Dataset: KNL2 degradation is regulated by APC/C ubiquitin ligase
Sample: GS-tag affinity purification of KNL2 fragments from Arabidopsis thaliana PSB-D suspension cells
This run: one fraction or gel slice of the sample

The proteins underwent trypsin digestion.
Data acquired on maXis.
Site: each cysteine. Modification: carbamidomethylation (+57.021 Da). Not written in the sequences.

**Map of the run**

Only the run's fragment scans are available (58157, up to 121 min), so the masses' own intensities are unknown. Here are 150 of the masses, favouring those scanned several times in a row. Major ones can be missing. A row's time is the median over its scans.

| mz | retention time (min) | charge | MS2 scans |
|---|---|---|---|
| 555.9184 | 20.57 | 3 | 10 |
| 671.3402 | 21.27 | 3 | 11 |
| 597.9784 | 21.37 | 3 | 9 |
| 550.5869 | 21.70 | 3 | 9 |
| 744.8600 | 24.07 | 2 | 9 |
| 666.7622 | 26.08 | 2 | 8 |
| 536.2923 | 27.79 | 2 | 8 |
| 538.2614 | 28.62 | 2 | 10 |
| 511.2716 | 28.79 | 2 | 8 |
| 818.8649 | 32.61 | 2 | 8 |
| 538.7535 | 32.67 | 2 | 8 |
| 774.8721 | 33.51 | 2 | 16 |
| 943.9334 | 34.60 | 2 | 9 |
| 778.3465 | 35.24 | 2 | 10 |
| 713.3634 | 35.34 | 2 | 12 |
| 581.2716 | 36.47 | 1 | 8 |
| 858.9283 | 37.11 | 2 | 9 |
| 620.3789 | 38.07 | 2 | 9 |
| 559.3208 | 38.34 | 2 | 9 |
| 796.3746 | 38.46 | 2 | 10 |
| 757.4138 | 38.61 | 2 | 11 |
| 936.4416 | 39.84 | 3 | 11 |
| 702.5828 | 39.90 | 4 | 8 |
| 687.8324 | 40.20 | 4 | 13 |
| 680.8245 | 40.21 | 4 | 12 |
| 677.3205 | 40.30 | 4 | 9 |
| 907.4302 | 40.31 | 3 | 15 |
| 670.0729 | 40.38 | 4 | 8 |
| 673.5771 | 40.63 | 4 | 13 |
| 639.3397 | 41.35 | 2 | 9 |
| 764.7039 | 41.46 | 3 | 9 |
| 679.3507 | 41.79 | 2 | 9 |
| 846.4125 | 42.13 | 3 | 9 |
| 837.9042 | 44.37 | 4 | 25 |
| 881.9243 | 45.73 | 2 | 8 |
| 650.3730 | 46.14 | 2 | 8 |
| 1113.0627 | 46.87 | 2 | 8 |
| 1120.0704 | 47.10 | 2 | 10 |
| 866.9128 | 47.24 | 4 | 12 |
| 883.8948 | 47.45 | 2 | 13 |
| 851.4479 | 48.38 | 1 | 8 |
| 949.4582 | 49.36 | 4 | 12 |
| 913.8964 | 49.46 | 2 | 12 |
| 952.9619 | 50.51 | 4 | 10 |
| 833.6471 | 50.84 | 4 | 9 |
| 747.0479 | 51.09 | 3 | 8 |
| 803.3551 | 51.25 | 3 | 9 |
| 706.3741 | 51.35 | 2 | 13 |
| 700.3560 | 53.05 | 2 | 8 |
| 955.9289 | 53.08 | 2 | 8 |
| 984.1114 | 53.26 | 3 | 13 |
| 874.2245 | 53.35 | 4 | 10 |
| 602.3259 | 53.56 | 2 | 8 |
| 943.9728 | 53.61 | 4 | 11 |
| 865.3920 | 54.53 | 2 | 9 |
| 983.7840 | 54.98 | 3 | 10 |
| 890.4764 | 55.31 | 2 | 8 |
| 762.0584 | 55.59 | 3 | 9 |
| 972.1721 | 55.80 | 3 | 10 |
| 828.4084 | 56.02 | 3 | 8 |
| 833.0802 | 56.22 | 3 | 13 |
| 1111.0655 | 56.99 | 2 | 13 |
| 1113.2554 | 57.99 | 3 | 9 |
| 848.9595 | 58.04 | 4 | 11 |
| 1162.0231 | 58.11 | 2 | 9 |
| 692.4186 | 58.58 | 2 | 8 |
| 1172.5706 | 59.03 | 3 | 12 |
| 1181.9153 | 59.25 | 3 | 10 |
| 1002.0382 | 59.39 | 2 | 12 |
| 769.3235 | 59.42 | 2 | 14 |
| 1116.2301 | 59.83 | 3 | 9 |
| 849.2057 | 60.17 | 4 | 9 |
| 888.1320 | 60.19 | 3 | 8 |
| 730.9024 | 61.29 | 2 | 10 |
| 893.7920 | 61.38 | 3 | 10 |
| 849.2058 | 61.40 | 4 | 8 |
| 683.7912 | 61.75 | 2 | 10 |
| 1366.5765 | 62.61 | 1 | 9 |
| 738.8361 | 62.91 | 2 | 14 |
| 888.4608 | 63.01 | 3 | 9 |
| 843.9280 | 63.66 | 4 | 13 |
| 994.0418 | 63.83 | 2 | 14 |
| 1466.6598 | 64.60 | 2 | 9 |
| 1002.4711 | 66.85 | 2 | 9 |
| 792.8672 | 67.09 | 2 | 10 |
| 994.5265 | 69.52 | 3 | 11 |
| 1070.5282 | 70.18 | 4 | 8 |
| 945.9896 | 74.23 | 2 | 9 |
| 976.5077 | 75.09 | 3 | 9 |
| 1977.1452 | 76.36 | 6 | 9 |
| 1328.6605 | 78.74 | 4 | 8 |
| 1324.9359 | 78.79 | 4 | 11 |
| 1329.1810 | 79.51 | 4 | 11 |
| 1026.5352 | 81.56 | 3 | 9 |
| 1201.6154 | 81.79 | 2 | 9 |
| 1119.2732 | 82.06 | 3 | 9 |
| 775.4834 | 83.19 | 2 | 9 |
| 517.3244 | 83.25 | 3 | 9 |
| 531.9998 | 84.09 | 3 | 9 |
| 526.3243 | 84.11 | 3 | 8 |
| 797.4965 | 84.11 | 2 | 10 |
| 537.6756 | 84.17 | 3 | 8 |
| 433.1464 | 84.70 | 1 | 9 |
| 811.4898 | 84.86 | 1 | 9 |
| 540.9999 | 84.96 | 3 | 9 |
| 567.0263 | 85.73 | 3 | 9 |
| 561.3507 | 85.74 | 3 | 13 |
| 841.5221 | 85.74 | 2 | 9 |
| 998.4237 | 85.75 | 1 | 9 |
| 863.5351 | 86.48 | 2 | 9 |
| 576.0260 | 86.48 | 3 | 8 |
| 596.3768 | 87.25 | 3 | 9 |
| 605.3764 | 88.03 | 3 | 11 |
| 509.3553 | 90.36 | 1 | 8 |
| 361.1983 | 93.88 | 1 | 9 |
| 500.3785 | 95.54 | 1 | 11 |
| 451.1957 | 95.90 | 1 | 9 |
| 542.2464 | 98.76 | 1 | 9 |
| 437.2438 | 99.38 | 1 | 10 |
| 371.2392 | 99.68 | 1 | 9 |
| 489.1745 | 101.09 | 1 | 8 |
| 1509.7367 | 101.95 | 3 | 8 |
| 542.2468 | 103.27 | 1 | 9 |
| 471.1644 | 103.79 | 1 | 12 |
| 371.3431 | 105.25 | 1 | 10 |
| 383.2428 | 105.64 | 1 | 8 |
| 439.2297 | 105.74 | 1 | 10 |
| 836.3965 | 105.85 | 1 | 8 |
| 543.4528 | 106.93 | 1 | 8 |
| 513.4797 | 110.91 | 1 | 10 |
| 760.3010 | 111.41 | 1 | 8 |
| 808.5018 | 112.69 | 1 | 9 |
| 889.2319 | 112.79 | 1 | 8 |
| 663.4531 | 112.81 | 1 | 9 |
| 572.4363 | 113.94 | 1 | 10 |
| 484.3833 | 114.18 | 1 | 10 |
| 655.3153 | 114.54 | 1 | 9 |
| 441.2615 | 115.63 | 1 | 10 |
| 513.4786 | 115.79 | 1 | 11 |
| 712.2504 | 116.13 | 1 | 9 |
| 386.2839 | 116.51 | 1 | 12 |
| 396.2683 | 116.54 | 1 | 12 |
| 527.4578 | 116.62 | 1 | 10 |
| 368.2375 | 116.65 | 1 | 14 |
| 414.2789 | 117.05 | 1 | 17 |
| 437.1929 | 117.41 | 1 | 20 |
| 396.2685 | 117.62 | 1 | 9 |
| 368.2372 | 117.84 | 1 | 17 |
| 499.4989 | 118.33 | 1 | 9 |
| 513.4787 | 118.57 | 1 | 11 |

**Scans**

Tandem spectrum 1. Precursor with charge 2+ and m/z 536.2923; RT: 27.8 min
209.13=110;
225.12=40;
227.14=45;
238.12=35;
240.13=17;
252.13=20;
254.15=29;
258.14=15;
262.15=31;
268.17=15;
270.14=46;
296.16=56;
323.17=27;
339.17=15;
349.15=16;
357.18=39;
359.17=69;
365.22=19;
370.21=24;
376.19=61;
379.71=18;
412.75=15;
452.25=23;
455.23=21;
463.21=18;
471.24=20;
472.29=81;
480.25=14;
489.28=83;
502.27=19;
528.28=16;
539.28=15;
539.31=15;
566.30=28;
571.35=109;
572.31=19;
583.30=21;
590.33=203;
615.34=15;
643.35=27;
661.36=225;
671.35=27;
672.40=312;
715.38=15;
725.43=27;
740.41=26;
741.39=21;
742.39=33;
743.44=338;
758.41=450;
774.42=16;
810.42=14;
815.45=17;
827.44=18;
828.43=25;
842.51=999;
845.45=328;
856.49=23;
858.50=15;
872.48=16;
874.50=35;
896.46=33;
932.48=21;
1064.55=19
Fragment annotation: 262.15 y2 +SR; 376.19 y3 +N; 489.28 y4 +L; 590.33 y5 +T; 661.36 y6 +A; 758.41 y7 +P; 379.71 y7++; 845.45 y8 +S; 932.48 y9 +S; 227.14 b2 +(+26)-LS; 583.30 b6; 810.42 b8 +LN; 359.17 y3-NH3; 572.31 y5-H2O; 643.35 y6-H2O; 740.41 y7-H2O; 741.39 y7-NH3; 827.44 y8-H2O; 828.43 y8-NH3; 209.13 b2-H2O; 296.16 b3-H2O; 252.13 int. PAT-H2O; 270.14 int. PAT; 357.18 int. SPAT
Potential peptides:
* (+26)-LSSPATLNSR, 90%
Source protein: Trypsin (P00761, Sus scrofa), a common contaminant

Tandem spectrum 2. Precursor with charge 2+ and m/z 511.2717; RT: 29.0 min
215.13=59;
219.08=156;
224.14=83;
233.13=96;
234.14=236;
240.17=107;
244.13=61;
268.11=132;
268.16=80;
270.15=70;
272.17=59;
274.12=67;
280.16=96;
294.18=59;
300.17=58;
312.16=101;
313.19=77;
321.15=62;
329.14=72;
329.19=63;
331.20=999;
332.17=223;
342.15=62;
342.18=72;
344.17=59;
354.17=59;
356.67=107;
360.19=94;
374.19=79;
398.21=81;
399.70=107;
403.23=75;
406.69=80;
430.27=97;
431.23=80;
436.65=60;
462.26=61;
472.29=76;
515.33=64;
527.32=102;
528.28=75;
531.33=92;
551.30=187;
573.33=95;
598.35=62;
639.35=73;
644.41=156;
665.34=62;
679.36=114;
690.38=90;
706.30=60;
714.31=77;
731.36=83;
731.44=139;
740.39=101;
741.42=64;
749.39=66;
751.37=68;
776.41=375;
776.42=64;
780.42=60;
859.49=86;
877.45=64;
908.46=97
Fragment annotation: 234.14 y2 +SK; 331.20 y3 +P; 430.27 y4 +V; 527.32 y5 +P; 690.38 y6 +Y; 219.08 b2 +AM(ox); 332.17 b3 +L; 313.19 y3-H2O; 268.16 b3-CH4SO; 431.23 b4-CH4SO; 528.28 b5-CH4SO; 294.18 int. PVP; 360.19 int. YPV
Potential peptides:
* AM(ox)LYPVPSK, 99%
Source protein: Eukaryotic translation initiation factor 3 subunit A (TIF3A1, Q9LD55)

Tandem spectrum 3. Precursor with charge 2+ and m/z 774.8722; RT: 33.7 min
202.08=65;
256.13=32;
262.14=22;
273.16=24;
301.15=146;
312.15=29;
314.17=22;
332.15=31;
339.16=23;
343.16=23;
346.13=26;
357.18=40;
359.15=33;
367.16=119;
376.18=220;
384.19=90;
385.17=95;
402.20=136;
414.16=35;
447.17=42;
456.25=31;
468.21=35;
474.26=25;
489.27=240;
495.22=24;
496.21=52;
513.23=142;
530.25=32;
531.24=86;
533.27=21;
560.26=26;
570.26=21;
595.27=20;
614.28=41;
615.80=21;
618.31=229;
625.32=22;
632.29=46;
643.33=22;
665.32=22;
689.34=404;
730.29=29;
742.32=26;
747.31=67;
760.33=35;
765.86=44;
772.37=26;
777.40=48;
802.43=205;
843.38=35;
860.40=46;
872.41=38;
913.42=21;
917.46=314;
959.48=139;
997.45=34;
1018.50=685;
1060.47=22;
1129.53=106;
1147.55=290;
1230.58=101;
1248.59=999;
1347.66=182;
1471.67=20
Fragment annotation: 262.14 y2 +DK; 376.18 y3 +N; 489.27 y4 +I; 618.31 y5 +E; 689.34 y6 +A; 802.43 y7 +I; 917.46 y8 +D; 1018.50 y9 +T; 1147.55 y10 +E; 1248.59 y11 +T; 1347.66 y12 +V; 202.08 b2 +SN; 301.15 b3 +V; 402.20 b4 +T; 531.24 b5 +E; 632.29 b6 +T; 747.31 b7 +D; 860.40 b8 +I; 1060.47 b10 +AE; 359.15 y3-NH3; 1129.53 y10-H2O; 1230.58 y11-H2O; 615.80 y11-H2O++; 665.32 y12-H2O++; 384.19 b4-H2O; 385.17 b4-NH3; 513.23 b5-H2O; 614.28 b6-H2O; 730.29 b7-NH3; 913.42 b9-H2O; 273.16 a3; 765.86 precursor-H2O++; 332.15 int. TET; 343.16 int. IND; 346.13 int. ETD; 447.17 int. TETD
Potential peptides:
* SNVTETDIAEINDK, 99%
Source protein: Kinetochore-associated protein KNL-2 homolog (KNL2, F4KCE9)

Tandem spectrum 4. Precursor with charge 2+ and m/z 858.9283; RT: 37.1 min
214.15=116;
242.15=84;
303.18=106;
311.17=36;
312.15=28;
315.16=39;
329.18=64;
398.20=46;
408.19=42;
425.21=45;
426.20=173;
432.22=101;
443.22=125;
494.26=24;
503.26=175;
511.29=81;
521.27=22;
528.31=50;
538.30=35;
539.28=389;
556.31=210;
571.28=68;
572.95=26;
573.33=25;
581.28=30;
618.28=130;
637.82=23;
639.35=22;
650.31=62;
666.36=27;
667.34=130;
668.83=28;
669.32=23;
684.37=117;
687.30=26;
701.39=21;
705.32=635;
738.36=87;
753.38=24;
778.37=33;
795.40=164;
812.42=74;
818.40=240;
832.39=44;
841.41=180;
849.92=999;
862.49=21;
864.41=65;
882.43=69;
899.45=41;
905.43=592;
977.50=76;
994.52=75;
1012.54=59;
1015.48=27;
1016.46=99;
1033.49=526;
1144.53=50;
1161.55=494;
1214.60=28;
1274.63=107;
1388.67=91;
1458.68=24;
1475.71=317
Fragment annotation: 303.18 y2 +QR; 432.22 y3 +E; 503.26 y4 +A; 618.28 y5 +D; 705.32 y6 +S; 818.40 y7 +I; 905.43 y8 +S; 1033.49 y9 +Q; 1161.55 y10 +Q; 581.28 y10++; 1274.63 y11 +L; 637.82 y11++; 1388.67 y12 +N; 1475.71 y13 +S; 738.36 y13++; 242.15 b2 +QI; 329.18 b3 +S; 443.22 b4 +N; 556.31 b5 +L; 684.37 b6 +Q; 812.42 b7 +Q; 899.45 b8 +S; 1012.54 b9 +I; 1214.60 b11 +SD; 687.30 y6-H2O; 1015.48 y9-H2O; 1016.46 y9-NH3; 1144.53 y10-NH3; 1458.68 y13-NH3; 311.17 b3-H2O; 312.15 b3-NH3; 425.21 b4-H2O; 426.20 b4-NH3; 538.30 b5-H2O; 539.28 b5-NH3; 666.36 b6-H2O; 667.34 b6-NH3; 795.40 b7-NH3; 882.43 b8-NH3; 994.52 b9-H2O; 214.15 a2; 528.31 a5; 849.92 precursor-H2O++; 315.16 int. ISN
Potential peptides:
* QISNLQQSISDAEQR, 99%
Source protein: Keratin, type II cytoskeletal 1 (KRT1, P04264, Homo sapiens) (or a close relative), a common contaminant

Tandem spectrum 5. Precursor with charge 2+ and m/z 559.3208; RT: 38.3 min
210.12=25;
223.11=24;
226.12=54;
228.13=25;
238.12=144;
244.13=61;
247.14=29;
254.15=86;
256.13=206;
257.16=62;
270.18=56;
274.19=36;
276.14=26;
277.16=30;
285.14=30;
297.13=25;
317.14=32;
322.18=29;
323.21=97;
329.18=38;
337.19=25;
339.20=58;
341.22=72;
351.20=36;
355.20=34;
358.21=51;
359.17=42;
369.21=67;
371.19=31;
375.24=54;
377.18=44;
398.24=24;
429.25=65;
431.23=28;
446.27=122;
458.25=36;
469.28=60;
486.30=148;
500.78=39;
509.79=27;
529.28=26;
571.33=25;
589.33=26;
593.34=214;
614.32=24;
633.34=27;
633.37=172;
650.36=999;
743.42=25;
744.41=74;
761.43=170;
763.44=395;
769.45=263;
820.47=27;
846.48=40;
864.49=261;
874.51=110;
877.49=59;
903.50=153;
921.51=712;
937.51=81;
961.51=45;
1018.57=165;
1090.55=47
Fragment annotation: 486.30 y4; 633.37 y5 +F; 761.43 y6 +Q; 874.51 y7 +L; 244.13 b2 +DK; 469.28 y4-NH3; 743.42 y6-H2O; 429.25 y7-NH3++; 226.12 b2-H2O; 339.20 b3-H2O
Potential peptides:
* DKLQFPTLR, 99%
Source protein: Protein TOPLESS (TPL, Q94AI7) (or a close relative)

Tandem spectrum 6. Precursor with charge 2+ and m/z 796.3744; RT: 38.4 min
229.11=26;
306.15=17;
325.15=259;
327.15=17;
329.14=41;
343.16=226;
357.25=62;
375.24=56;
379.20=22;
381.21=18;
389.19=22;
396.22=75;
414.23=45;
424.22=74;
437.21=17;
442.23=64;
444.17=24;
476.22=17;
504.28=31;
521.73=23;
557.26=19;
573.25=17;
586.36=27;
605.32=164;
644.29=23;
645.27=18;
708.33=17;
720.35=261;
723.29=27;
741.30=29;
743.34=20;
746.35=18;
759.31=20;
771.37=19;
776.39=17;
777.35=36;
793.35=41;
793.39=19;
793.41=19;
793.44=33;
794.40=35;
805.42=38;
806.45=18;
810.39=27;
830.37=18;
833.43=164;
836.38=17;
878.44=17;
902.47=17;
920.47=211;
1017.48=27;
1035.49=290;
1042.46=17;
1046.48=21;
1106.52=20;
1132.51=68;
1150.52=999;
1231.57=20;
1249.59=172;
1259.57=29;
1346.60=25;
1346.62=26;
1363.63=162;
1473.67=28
Fragment annotation: 375.24 y3 +SIR; 504.28 y4 +E; 605.32 y5 +T; 720.35 y6 +D; 833.43 y7 +L; 920.47 y8 +S; 1035.49 y9 +D; 1150.52 y10 +D; 1249.59 y11 +V; 1363.63 y12 +N; 343.16 b3 +EVN; 442.23 b4 +V; 557.26 b5 +D; 759.31 b7 +DS; 1017.48 y9-H2O; 1132.51 y10-H2O; 1231.57 y11-H2O; 1346.60 y12-NH3; 325.15 b3-H2O; 424.22 b4-H2O; 741.30 b7-H2O; 414.23 a4; 329.14 int. NVD; 444.17 int. NVDD
Potential peptides:
* EVNVDDSLDTESIR, 99%
Source protein: Protein MODIFIER OF SNC1 1 (MOS1, Q9SB63)

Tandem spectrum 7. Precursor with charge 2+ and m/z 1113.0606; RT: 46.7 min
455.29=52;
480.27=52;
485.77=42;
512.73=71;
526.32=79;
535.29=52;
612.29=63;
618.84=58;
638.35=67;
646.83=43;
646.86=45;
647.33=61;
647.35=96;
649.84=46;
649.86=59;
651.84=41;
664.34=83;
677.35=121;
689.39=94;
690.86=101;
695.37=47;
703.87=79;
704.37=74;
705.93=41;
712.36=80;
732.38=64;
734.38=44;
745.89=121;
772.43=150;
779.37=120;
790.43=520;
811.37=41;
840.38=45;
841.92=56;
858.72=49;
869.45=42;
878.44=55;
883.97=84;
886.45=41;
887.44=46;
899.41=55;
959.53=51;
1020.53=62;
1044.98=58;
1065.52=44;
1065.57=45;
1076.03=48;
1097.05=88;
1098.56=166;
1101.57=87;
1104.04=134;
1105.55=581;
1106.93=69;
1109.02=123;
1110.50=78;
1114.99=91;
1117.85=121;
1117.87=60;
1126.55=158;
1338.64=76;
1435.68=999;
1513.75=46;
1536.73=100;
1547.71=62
Fragment annotation: 712.36 y6; 1126.55 y10; 1338.64 y12 +PD; 1435.68 y13 +P; 1536.73 y14 +T; 455.29 b4; 526.32 b5 +A; 689.39 b6 +Y; 790.43 b7 +T; 1513.75 b14; 612.29 y11-H2O++; 772.43 b7-H2O; 1104.04 precursor-H2O++
Potential peptides:
* LIVEAYTPPDPGPYPQDQPK, 90%
Source protein: EMB2765 (AXX17_At2g35650, A0A178VV92)

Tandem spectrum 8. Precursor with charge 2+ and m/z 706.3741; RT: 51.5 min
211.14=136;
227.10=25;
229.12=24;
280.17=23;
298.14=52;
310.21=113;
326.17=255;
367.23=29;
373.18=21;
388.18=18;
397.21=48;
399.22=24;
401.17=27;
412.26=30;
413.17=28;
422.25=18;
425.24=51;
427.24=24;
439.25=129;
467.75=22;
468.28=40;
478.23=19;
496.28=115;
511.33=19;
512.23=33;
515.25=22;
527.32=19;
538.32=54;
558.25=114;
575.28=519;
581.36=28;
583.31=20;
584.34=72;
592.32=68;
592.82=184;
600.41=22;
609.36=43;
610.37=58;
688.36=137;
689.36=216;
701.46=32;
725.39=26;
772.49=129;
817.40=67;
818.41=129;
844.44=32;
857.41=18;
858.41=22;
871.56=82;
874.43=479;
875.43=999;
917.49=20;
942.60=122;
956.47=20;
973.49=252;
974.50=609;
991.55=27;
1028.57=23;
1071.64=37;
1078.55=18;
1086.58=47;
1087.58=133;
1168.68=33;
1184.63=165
Fragment annotation: 478.23 y4; 575.28 y5 +P; 688.36 y6 +I; 817.40 y7 +E; 874.43 y8 +G; 973.49 y9 +V; 1086.58 y10 +L; 592.32 y11++ +P; 229.12 b2 +DL; 326.17 b3 +P; 439.25 b4 +L; 538.32 b5 +V; 373.18 y3-H2O; 558.25 y5-NH3; 857.41 y8-NH3; 956.47 y9-NH3; 583.31 y11-H2O++; 310.21 int. PLV; 367.23 int. PLVG; 397.21 int. GEIP; 399.22 int. LVGE; 401.17 int. PSSE; 496.28 int. PLVGE; 609.36 int. PLVGEI
Potential peptides:
* DLPLVGEIPSSER, 99%
Source protein: Protein transport protein SEC31 homolog B (SEC31B, Q8L611)

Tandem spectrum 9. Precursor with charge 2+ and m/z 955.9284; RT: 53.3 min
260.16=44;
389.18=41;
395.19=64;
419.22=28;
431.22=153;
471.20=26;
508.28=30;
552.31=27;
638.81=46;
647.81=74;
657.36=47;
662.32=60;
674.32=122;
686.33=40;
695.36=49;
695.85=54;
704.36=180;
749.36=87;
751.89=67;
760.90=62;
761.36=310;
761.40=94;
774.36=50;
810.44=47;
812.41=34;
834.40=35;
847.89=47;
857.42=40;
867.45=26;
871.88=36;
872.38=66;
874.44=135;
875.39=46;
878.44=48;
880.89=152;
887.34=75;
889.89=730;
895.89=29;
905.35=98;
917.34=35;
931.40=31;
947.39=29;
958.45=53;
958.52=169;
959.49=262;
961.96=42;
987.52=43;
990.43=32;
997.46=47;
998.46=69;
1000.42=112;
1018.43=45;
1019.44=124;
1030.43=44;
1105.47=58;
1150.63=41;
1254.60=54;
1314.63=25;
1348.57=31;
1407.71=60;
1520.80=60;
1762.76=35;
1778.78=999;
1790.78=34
Fragment annotation: 749.36 y7; 997.46 y9 +FT; 431.22 b4; 674.32 y6-H2O
Potential peptides:
* GYPISDHGSFTGTDVSDR, 60%
* something else, 40%
Source protein: Flowering time control protein FCA (FCA, O04425), if the peptide is right

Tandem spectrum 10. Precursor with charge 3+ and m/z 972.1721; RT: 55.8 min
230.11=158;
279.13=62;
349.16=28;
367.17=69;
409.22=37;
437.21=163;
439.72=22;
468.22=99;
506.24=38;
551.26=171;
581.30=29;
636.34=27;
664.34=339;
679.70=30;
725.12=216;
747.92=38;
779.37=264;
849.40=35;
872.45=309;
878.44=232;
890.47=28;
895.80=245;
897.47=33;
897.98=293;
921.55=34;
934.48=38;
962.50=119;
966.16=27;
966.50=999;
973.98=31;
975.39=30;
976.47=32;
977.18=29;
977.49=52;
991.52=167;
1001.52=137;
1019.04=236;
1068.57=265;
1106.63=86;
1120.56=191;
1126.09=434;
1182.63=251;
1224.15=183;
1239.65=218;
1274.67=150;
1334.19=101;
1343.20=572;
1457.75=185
Fragment annotation: 1019.04 y18++; 1239.65 y22++; 437.21 b4; 636.34 b6 +KA; 878.44 b8 +NQ; 439.72 b8++; 1274.67 b12; 962.50 b18-NH3++; 409.22 a4; 966.16 precursor-H2O+++; 966.50 precursor-NH3+++; 1457.75 precursor++
Potential peptides:
* ELHGKANQAPLDIKDVPNDEVIPM(ox)VR, 60%
* something else, 40%
Source protein: Putative Athila retroelement ORF1 protein (At2g10670, Q9SKR9), if the peptide is right

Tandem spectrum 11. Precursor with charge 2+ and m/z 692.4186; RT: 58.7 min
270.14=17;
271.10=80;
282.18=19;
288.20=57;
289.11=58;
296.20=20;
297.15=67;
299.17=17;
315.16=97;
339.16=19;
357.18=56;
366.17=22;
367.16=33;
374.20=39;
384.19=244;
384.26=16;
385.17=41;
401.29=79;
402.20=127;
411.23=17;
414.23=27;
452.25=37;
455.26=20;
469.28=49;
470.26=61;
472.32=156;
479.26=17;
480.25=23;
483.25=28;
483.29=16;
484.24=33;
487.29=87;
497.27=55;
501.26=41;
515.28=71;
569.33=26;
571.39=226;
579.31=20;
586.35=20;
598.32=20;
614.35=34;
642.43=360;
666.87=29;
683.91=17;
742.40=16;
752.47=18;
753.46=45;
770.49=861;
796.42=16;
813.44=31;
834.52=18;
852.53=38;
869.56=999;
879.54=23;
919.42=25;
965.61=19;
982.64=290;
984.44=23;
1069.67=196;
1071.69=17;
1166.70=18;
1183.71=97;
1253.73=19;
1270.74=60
Fragment annotation: 288.20 y2 +LR; 401.29 y3 +L; 472.32 y4 +A; 571.39 y5 +V; 642.43 y6 +A; 770.49 y7 +Q; 869.56 y8 +V; 982.64 y9 +L; 1069.67 y10 +S; 1183.71 y11 +N; 1270.74 y12 +S; 315.16 b3 +LSN; 402.20 b4 +S; 515.28 b5 +L; 614.35 b6 +V; 742.40 b7 +Q; 813.44 b8 +A; 384.26 y3-NH3; 753.46 y7-NH3; 852.53 y8-NH3; 965.61 y9-NH3; 297.15 b3-H2O; 384.19 b4-H2O; 385.17 b4-NH3; 497.27 b5-H2O; 796.42 b8-NH3; 374.20 a4; 487.29 a5; 586.35 a6; 683.91 precursor-NH3++; 271.10 int. SNS-H2O; 289.11 int. SNS; 299.17 int. VQA; 414.23 int. NSLV
Potential peptides:
* LSNSLVQAVALLR, 99%
Source protein: Protein TIC110, chloroplastic (TIC110, Q8LPR9)

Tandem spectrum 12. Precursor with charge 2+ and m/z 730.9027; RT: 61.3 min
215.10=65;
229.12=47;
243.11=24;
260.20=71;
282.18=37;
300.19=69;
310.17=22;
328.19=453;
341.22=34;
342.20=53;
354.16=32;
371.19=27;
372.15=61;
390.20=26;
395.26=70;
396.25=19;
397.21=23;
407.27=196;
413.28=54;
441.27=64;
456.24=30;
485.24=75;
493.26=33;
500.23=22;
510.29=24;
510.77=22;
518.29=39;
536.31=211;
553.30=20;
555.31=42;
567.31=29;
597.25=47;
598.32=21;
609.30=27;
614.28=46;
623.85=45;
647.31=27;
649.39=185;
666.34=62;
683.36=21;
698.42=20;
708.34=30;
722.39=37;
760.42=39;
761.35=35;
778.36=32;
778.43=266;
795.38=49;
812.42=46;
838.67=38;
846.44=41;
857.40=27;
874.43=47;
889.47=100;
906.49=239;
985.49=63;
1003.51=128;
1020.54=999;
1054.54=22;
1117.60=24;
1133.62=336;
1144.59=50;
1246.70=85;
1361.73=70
Fragment annotation: 260.20 y2 +LK; 407.27 y3 +F; 536.31 y4 +E; 649.39 y5 +I; 778.43 y6 +E; 906.49 y7 +Q; 1020.54 y8 +N; 510.77 y8++; 1133.62 y9 +L; 567.31 y9++; 1246.70 y10 +L; 623.85 y10++; 1361.73 y11 +D; 215.10 b2 +VD; 328.19 b3 +L; 441.27 b4 +L; 555.31 b5 +N; 812.42 b7 +QE; 1054.54 b9 +IE; 518.29 y4-H2O; 760.42 y6-H2O; 889.47 y7-NH3; 1003.51 y8-NH3; 310.17 b3-H2O; 666.34 b6-NH3; 795.38 b7-NH3; 300.19 a3; 413.28 a4; 722.39 precursor-NH3++; 229.12 int. DL; 243.11 int. NQ; 341.22 int. LLN; 342.20 int. DLL; 371.19 int. QEI; 372.15 int. NQE; 390.20 int. IEF; 456.24 int. DLLN; 485.24 int. LNQE
Potential peptides:
* VDLLNQEIEFLK, 99%
Source protein: Keratin, type II cytoskeletal 2 epidermal (KRT2, P35908, Homo sapiens) (or a close relative), a common contaminant

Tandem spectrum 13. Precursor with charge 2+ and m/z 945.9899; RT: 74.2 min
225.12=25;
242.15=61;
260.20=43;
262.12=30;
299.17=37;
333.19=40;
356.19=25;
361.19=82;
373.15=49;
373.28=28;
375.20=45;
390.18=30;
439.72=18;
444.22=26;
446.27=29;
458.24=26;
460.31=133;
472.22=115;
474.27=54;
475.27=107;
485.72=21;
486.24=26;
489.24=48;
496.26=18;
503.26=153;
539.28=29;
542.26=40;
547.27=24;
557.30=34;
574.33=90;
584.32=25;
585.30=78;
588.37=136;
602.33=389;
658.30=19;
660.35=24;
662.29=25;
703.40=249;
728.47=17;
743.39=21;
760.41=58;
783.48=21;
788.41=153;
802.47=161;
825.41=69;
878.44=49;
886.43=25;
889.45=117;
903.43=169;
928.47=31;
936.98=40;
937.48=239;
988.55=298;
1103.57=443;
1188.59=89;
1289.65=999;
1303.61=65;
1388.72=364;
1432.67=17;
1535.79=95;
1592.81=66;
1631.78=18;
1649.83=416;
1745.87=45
Fragment annotation: 260.20 y2 +IK; 373.28 y3 +L; 460.31 y4 +S; 588.37 y5 +Q; 703.40 y6 +D; 802.47 y7 +V; 988.55 y8 +W; 1103.57 y9 +D; 1289.65 y10 +W; 1388.72 y11 +V; 1535.79 y12 +F; 1592.81 y13 +G; 1649.83 y14 +G; 825.41 y14++; 889.45 y15++ +Q; 242.15 b2 +LQ; 299.17 b3 +G; 356.19 b4 +G; 503.26 b5 +F; 602.33 b6 +V; 788.41 b7 +W; 903.43 b8 +D; 1188.59 b10 +WV; 1303.61 b11 +D; 1631.78 b14 +QSL; 225.12 b2-NH3; 584.32 b6-H2O; 585.30 b6-NH3; 475.27 a5; 574.33 a6; 760.41 a7; 936.98 precursor-H2O++; 937.48 precursor-NH3++; 262.12 int. GGF; 361.19 int. GGFV; 390.18 int. QGGF
Potential peptides:
* LQGGFVWDWVDQSLIK, 99%
Source protein: Beta-galactosidase (lacZ, P00722, Escherichia coli)

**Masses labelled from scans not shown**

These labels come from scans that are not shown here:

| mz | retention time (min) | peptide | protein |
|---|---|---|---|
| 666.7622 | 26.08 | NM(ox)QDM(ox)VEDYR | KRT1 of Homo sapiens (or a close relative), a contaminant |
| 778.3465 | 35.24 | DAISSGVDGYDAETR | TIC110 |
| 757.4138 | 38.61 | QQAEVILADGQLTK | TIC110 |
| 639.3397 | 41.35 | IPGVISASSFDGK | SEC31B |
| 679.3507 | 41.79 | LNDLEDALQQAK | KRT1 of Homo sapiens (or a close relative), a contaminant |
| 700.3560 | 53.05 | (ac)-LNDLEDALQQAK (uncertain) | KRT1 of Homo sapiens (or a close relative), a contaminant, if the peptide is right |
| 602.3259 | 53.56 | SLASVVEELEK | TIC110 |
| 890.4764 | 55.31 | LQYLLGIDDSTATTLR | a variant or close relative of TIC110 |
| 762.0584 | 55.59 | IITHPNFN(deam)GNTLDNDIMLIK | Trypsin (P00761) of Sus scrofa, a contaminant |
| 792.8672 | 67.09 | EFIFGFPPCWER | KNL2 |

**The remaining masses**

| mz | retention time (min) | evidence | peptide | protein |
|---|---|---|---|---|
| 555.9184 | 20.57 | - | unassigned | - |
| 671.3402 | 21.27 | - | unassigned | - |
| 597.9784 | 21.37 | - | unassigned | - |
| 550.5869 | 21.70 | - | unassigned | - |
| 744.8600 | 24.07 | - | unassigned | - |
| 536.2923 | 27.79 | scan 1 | (+26)-LSSPATLNSR | Trypsin (P00761) of Sus scrofa, a contaminant |
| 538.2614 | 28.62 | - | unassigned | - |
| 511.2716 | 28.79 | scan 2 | AM(ox)LYPVPSK | TIF3A1 |
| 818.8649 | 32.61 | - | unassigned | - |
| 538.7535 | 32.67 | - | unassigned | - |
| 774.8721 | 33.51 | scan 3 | SNVTETDIAEINDK | KNL2 |
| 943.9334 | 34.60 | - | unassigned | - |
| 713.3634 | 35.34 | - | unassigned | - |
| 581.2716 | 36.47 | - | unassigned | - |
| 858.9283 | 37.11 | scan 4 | QISNLQQSISDAEQR | KRT1 of Homo sapiens (or a close relative), a contaminant |
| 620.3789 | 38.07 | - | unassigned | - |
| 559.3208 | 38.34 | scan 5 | DKLQFPTLR | TPL (or a close relative) |
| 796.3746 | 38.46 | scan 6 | EVNVDDSLDTESIR | MOS1 |
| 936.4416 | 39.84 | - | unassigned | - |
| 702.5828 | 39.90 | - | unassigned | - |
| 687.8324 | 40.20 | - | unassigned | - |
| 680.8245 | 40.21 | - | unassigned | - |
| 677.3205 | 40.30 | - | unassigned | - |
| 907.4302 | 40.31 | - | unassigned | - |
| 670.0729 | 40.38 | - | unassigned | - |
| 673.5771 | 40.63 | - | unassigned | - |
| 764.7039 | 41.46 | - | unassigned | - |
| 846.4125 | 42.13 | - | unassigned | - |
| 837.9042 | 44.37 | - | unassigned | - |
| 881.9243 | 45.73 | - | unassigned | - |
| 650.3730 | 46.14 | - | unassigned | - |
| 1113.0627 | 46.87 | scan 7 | LIVEAYTPPDPGPYPQDQPK | EMB2765 (A0A178VV92) |
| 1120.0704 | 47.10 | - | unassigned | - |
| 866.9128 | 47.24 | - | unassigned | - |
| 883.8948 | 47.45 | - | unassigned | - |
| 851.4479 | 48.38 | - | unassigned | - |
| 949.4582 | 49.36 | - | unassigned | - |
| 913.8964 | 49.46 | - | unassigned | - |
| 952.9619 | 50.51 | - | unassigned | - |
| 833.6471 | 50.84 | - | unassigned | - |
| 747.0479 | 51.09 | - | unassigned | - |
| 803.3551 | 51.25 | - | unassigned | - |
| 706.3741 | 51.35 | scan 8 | DLPLVGEIPSSER | SEC31B |
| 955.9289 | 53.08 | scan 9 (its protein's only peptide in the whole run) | GYPISDHGSFTGTDVSDR (uncertain) | FCA, if the peptide is right (rests on one peptide) |
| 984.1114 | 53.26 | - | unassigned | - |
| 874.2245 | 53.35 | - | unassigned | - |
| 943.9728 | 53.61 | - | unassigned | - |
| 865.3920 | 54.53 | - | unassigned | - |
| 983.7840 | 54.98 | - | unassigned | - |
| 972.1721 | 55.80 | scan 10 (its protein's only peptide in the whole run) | ELHGKANQAPLDIKDVPNDEVIPM(ox)VR (uncertain) | Putative Athila retroelement ORF1 protein (Q9SKR9), if the peptide is right (rests on one peptide) |
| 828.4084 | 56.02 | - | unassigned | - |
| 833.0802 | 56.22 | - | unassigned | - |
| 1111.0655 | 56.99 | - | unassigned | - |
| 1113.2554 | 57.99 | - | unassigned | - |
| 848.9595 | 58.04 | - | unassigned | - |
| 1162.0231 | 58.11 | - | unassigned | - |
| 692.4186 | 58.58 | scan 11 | LSNSLVQAVALLR | TIC110 |
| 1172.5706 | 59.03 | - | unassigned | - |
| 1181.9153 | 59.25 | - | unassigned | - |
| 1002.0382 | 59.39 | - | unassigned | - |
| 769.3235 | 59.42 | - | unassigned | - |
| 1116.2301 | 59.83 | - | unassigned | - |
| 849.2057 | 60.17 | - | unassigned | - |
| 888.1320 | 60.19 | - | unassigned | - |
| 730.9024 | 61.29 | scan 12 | VDLLNQEIEFLK | KRT2 of Homo sapiens (or a close relative), a contaminant |
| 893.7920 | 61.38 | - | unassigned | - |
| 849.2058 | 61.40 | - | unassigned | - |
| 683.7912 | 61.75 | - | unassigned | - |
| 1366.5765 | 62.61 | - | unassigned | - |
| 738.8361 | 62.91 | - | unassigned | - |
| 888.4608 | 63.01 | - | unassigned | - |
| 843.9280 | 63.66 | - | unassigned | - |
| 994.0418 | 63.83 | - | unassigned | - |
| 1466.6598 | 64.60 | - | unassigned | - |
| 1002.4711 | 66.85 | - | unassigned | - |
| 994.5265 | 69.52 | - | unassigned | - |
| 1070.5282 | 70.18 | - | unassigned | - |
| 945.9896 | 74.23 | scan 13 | LQGGFVWDWVDQSLIK | lacZ |
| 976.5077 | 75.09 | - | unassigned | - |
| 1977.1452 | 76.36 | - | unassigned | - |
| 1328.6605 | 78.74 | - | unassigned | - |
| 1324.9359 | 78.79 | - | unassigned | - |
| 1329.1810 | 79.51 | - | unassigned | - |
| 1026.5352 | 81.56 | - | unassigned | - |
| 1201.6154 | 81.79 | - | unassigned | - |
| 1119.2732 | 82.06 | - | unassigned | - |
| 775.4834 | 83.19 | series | probably an ethoxylated polymer, in a series 44.026 Da apart in neutral mass | - |
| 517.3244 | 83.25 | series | probably an ethoxylated polymer, in a series 44.026 Da apart in neutral mass | - |
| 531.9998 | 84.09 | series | probably an ethoxylated polymer, in a series 44.026 Da apart in neutral mass | - |
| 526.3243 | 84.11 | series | probably an ethoxylated polymer, in a series 44.026 Da apart in neutral mass | - |
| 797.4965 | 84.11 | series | probably an ethoxylated polymer, in a series 44.026 Da apart in neutral mass | - |
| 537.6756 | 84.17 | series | probably an ethoxylated polymer, in a series 44.026 Da apart in neutral mass | - |
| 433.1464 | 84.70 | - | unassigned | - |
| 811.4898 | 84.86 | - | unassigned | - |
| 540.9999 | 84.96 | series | probably an ethoxylated polymer, in a series 44.026 Da apart in neutral mass | - |
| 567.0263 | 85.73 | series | probably an ethoxylated polymer, in a series 44.026 Da apart in neutral mass | - |
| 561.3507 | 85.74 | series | probably an ethoxylated polymer, in a series 44.026 Da apart in neutral mass | - |
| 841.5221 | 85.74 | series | probably an ethoxylated polymer, in a series 44.026 Da apart in neutral mass | - |
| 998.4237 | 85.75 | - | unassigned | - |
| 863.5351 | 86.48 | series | probably an ethoxylated polymer, in a series 44.026 Da apart in neutral mass | - |
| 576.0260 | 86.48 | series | probably an ethoxylated polymer, in a series 44.026 Da apart in neutral mass | - |
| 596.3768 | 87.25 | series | probably an ethoxylated polymer, in a series 44.026 Da apart in neutral mass | - |
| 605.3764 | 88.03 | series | probably an ethoxylated polymer, in a series 44.026 Da apart in neutral mass | - |
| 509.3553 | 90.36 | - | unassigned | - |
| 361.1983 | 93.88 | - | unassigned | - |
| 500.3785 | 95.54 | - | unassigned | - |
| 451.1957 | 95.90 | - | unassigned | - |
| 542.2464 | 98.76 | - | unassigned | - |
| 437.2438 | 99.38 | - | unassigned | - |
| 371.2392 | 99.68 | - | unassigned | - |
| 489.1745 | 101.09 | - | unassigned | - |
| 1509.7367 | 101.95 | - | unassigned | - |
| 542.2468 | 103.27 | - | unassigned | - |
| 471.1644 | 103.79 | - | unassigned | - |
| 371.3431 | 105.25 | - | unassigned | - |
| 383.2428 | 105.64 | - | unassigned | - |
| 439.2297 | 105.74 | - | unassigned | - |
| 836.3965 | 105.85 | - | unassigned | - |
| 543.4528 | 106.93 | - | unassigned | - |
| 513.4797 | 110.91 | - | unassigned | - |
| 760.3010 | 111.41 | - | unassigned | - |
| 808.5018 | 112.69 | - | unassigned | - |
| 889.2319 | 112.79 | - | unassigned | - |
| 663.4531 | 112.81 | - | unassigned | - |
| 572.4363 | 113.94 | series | probably an ethoxylated polymer, in a series 44.026 Da apart in neutral mass | - |
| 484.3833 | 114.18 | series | probably an ethoxylated polymer, in a series 44.026 Da apart in neutral mass | - |
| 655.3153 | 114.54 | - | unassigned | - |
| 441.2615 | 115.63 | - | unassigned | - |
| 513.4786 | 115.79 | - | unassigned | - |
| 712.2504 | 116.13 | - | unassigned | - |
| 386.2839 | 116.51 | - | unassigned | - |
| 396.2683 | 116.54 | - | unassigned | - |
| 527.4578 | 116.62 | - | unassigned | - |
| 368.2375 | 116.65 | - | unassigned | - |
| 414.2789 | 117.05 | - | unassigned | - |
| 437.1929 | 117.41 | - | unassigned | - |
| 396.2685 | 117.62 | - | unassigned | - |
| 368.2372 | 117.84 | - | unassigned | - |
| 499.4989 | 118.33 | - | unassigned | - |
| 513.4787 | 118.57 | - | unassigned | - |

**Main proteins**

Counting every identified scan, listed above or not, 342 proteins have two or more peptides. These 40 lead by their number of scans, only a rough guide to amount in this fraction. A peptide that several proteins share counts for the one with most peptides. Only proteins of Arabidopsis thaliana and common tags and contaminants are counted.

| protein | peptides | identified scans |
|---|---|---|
| Trypsin (P00761, Sus scrofa), a common contaminant | 21 | 515 |
| Beta-galactosidase (lacZ, P00722, Escherichia coli) | 14 | 246 |
| Protein TIC110, chloroplastic (TIC110, Q8LPR9) | 47 | 213 |
| Protein transport protein SEC31 homolog B (SEC31B, Q8L611) | 31 | 166 |
| Keratin, type II cytoskeletal 1 (KRT1, P04264, Homo sapiens), a common contaminant | 22 | 145 |
| Kinetochore-associated protein KNL-2 homolog (KNL2, F4KCE9) | 19 | 137 |
| 110 kDa U5 small nuclear ribonucleoprotein component CLO (CLO, Q9LNC5) | 37 | 128 |
| Keratin, type I cytoskeletal 10 (KRT10, P13645, Homo sapiens), a common contaminant | 28 | 120 |
| Protein EXPORTIN 1A (XPO1, Q9SMV6) | 33 | 104 |
| Coatomer subunit alpha-1 (At1g62020, Q94A40) | 38 | 101 |
| Enhancer of mRNA-decapping protein 4 (VCS, Q9LTT8) | 37 | 99 |
| Emb2734 (AXX17_At5g19740, A0A178UQ41) | 27 | 97 |
| Elongator complex protein 1 (ELP1, Q9FNA4) | 36 | 88 |
| Eukaryotic translation initiation factor 3 subunit A (TIF3A1, Q9LD55) | 26 | 81 |
| Clathrin heavy chain 1 (CHC1, Q0WNJ6) | 36 | 80 |
| Keratin, type I cytoskeletal 9 (KRT9, P35527, Homo sapiens), a common contaminant | 20 | 74 |
| Keratin, type II cytoskeletal 2 epidermal (KRT2, P35908, Homo sapiens), a common contaminant | 19 | 72 |
| hypothetical protein (AN1_LOCUS26742, A0A654GF01) | 24 | 61 |
| 26S proteasome non-ATPase regulatory subunit 1 homolog A (RPN2A, O48844) | 23 | 61 |
| Coatomer subunit alpha-2 (At2g21390, Q9SJT9) | 16 | 60 |
| Cullin-associated NEDD8-dissociated protein 1 (CAND1, Q8L5Y6) | 24 | 57 |
| hypothetical protein (AT9943_LOCUS14298, A0A7G2EWY5) | 24 | 54 |
| AP-2 complex subunit alpha-1 (ALPHA-ADR, Q8LPL6) | 20 | 53 |
| Transducin/WD40 repeat-like superfamily protein (TWD40-2, F4KIH8) | 24 | 52 |
| SART-1 family protein DOT2 (DOT2, Q9LFE0) | 17 | 52 |
| ARM repeat superfamily protein (IMB4, Q8W498) | 18 | 51 |
| Conserved oligomeric Golgi complex subunit 1 (COG1, Q9FFF3) | 18 | 47 |
| Magnesium-chelatase subunit ChlH, chloroplastic (CHLH, Q9FNB0) | 21 | 46 |
| Nuclear pore complex protein NUP155 (NUP155, F4HXV6) | 19 | 46 |
| Protein RRC1 (RRC1, Q9C5J3) | 23 | 45 |
| Guanylate-binding family protein (GBPL3, F4KG14) | 17 | 45 |
| Exocyst complex component SEC8 (SEC8, Q93YU5) | 25 | 44 |
| Ribonuclease TUDOR 1 (TSN1, Q8VZG7) | 19 | 44 |
| Protein MODIFIER OF SNC1 1 (MOS1, Q9SB63) | 16 | 43 |
| Kinesin-like protein KIN-5C (KIN5C, P82266) | 15 | 43 |
| Structural maintenance of chromosomes protein 3 (SMC3, Q56YN8) | 16 | 41 |
| Varicose-related protein (VCR, Q9LTT9) | 17 | 39 |
| Kinesin-like protein KIN-14A (KIN14A, Q9LX99) | 16 | 39 |
| Protein TOPLESS (TPL, Q94AI7) | 17 | 35 |
| Importin beta-like SAD2 homolog (At3g59020, F4J738) | 14 | 35 |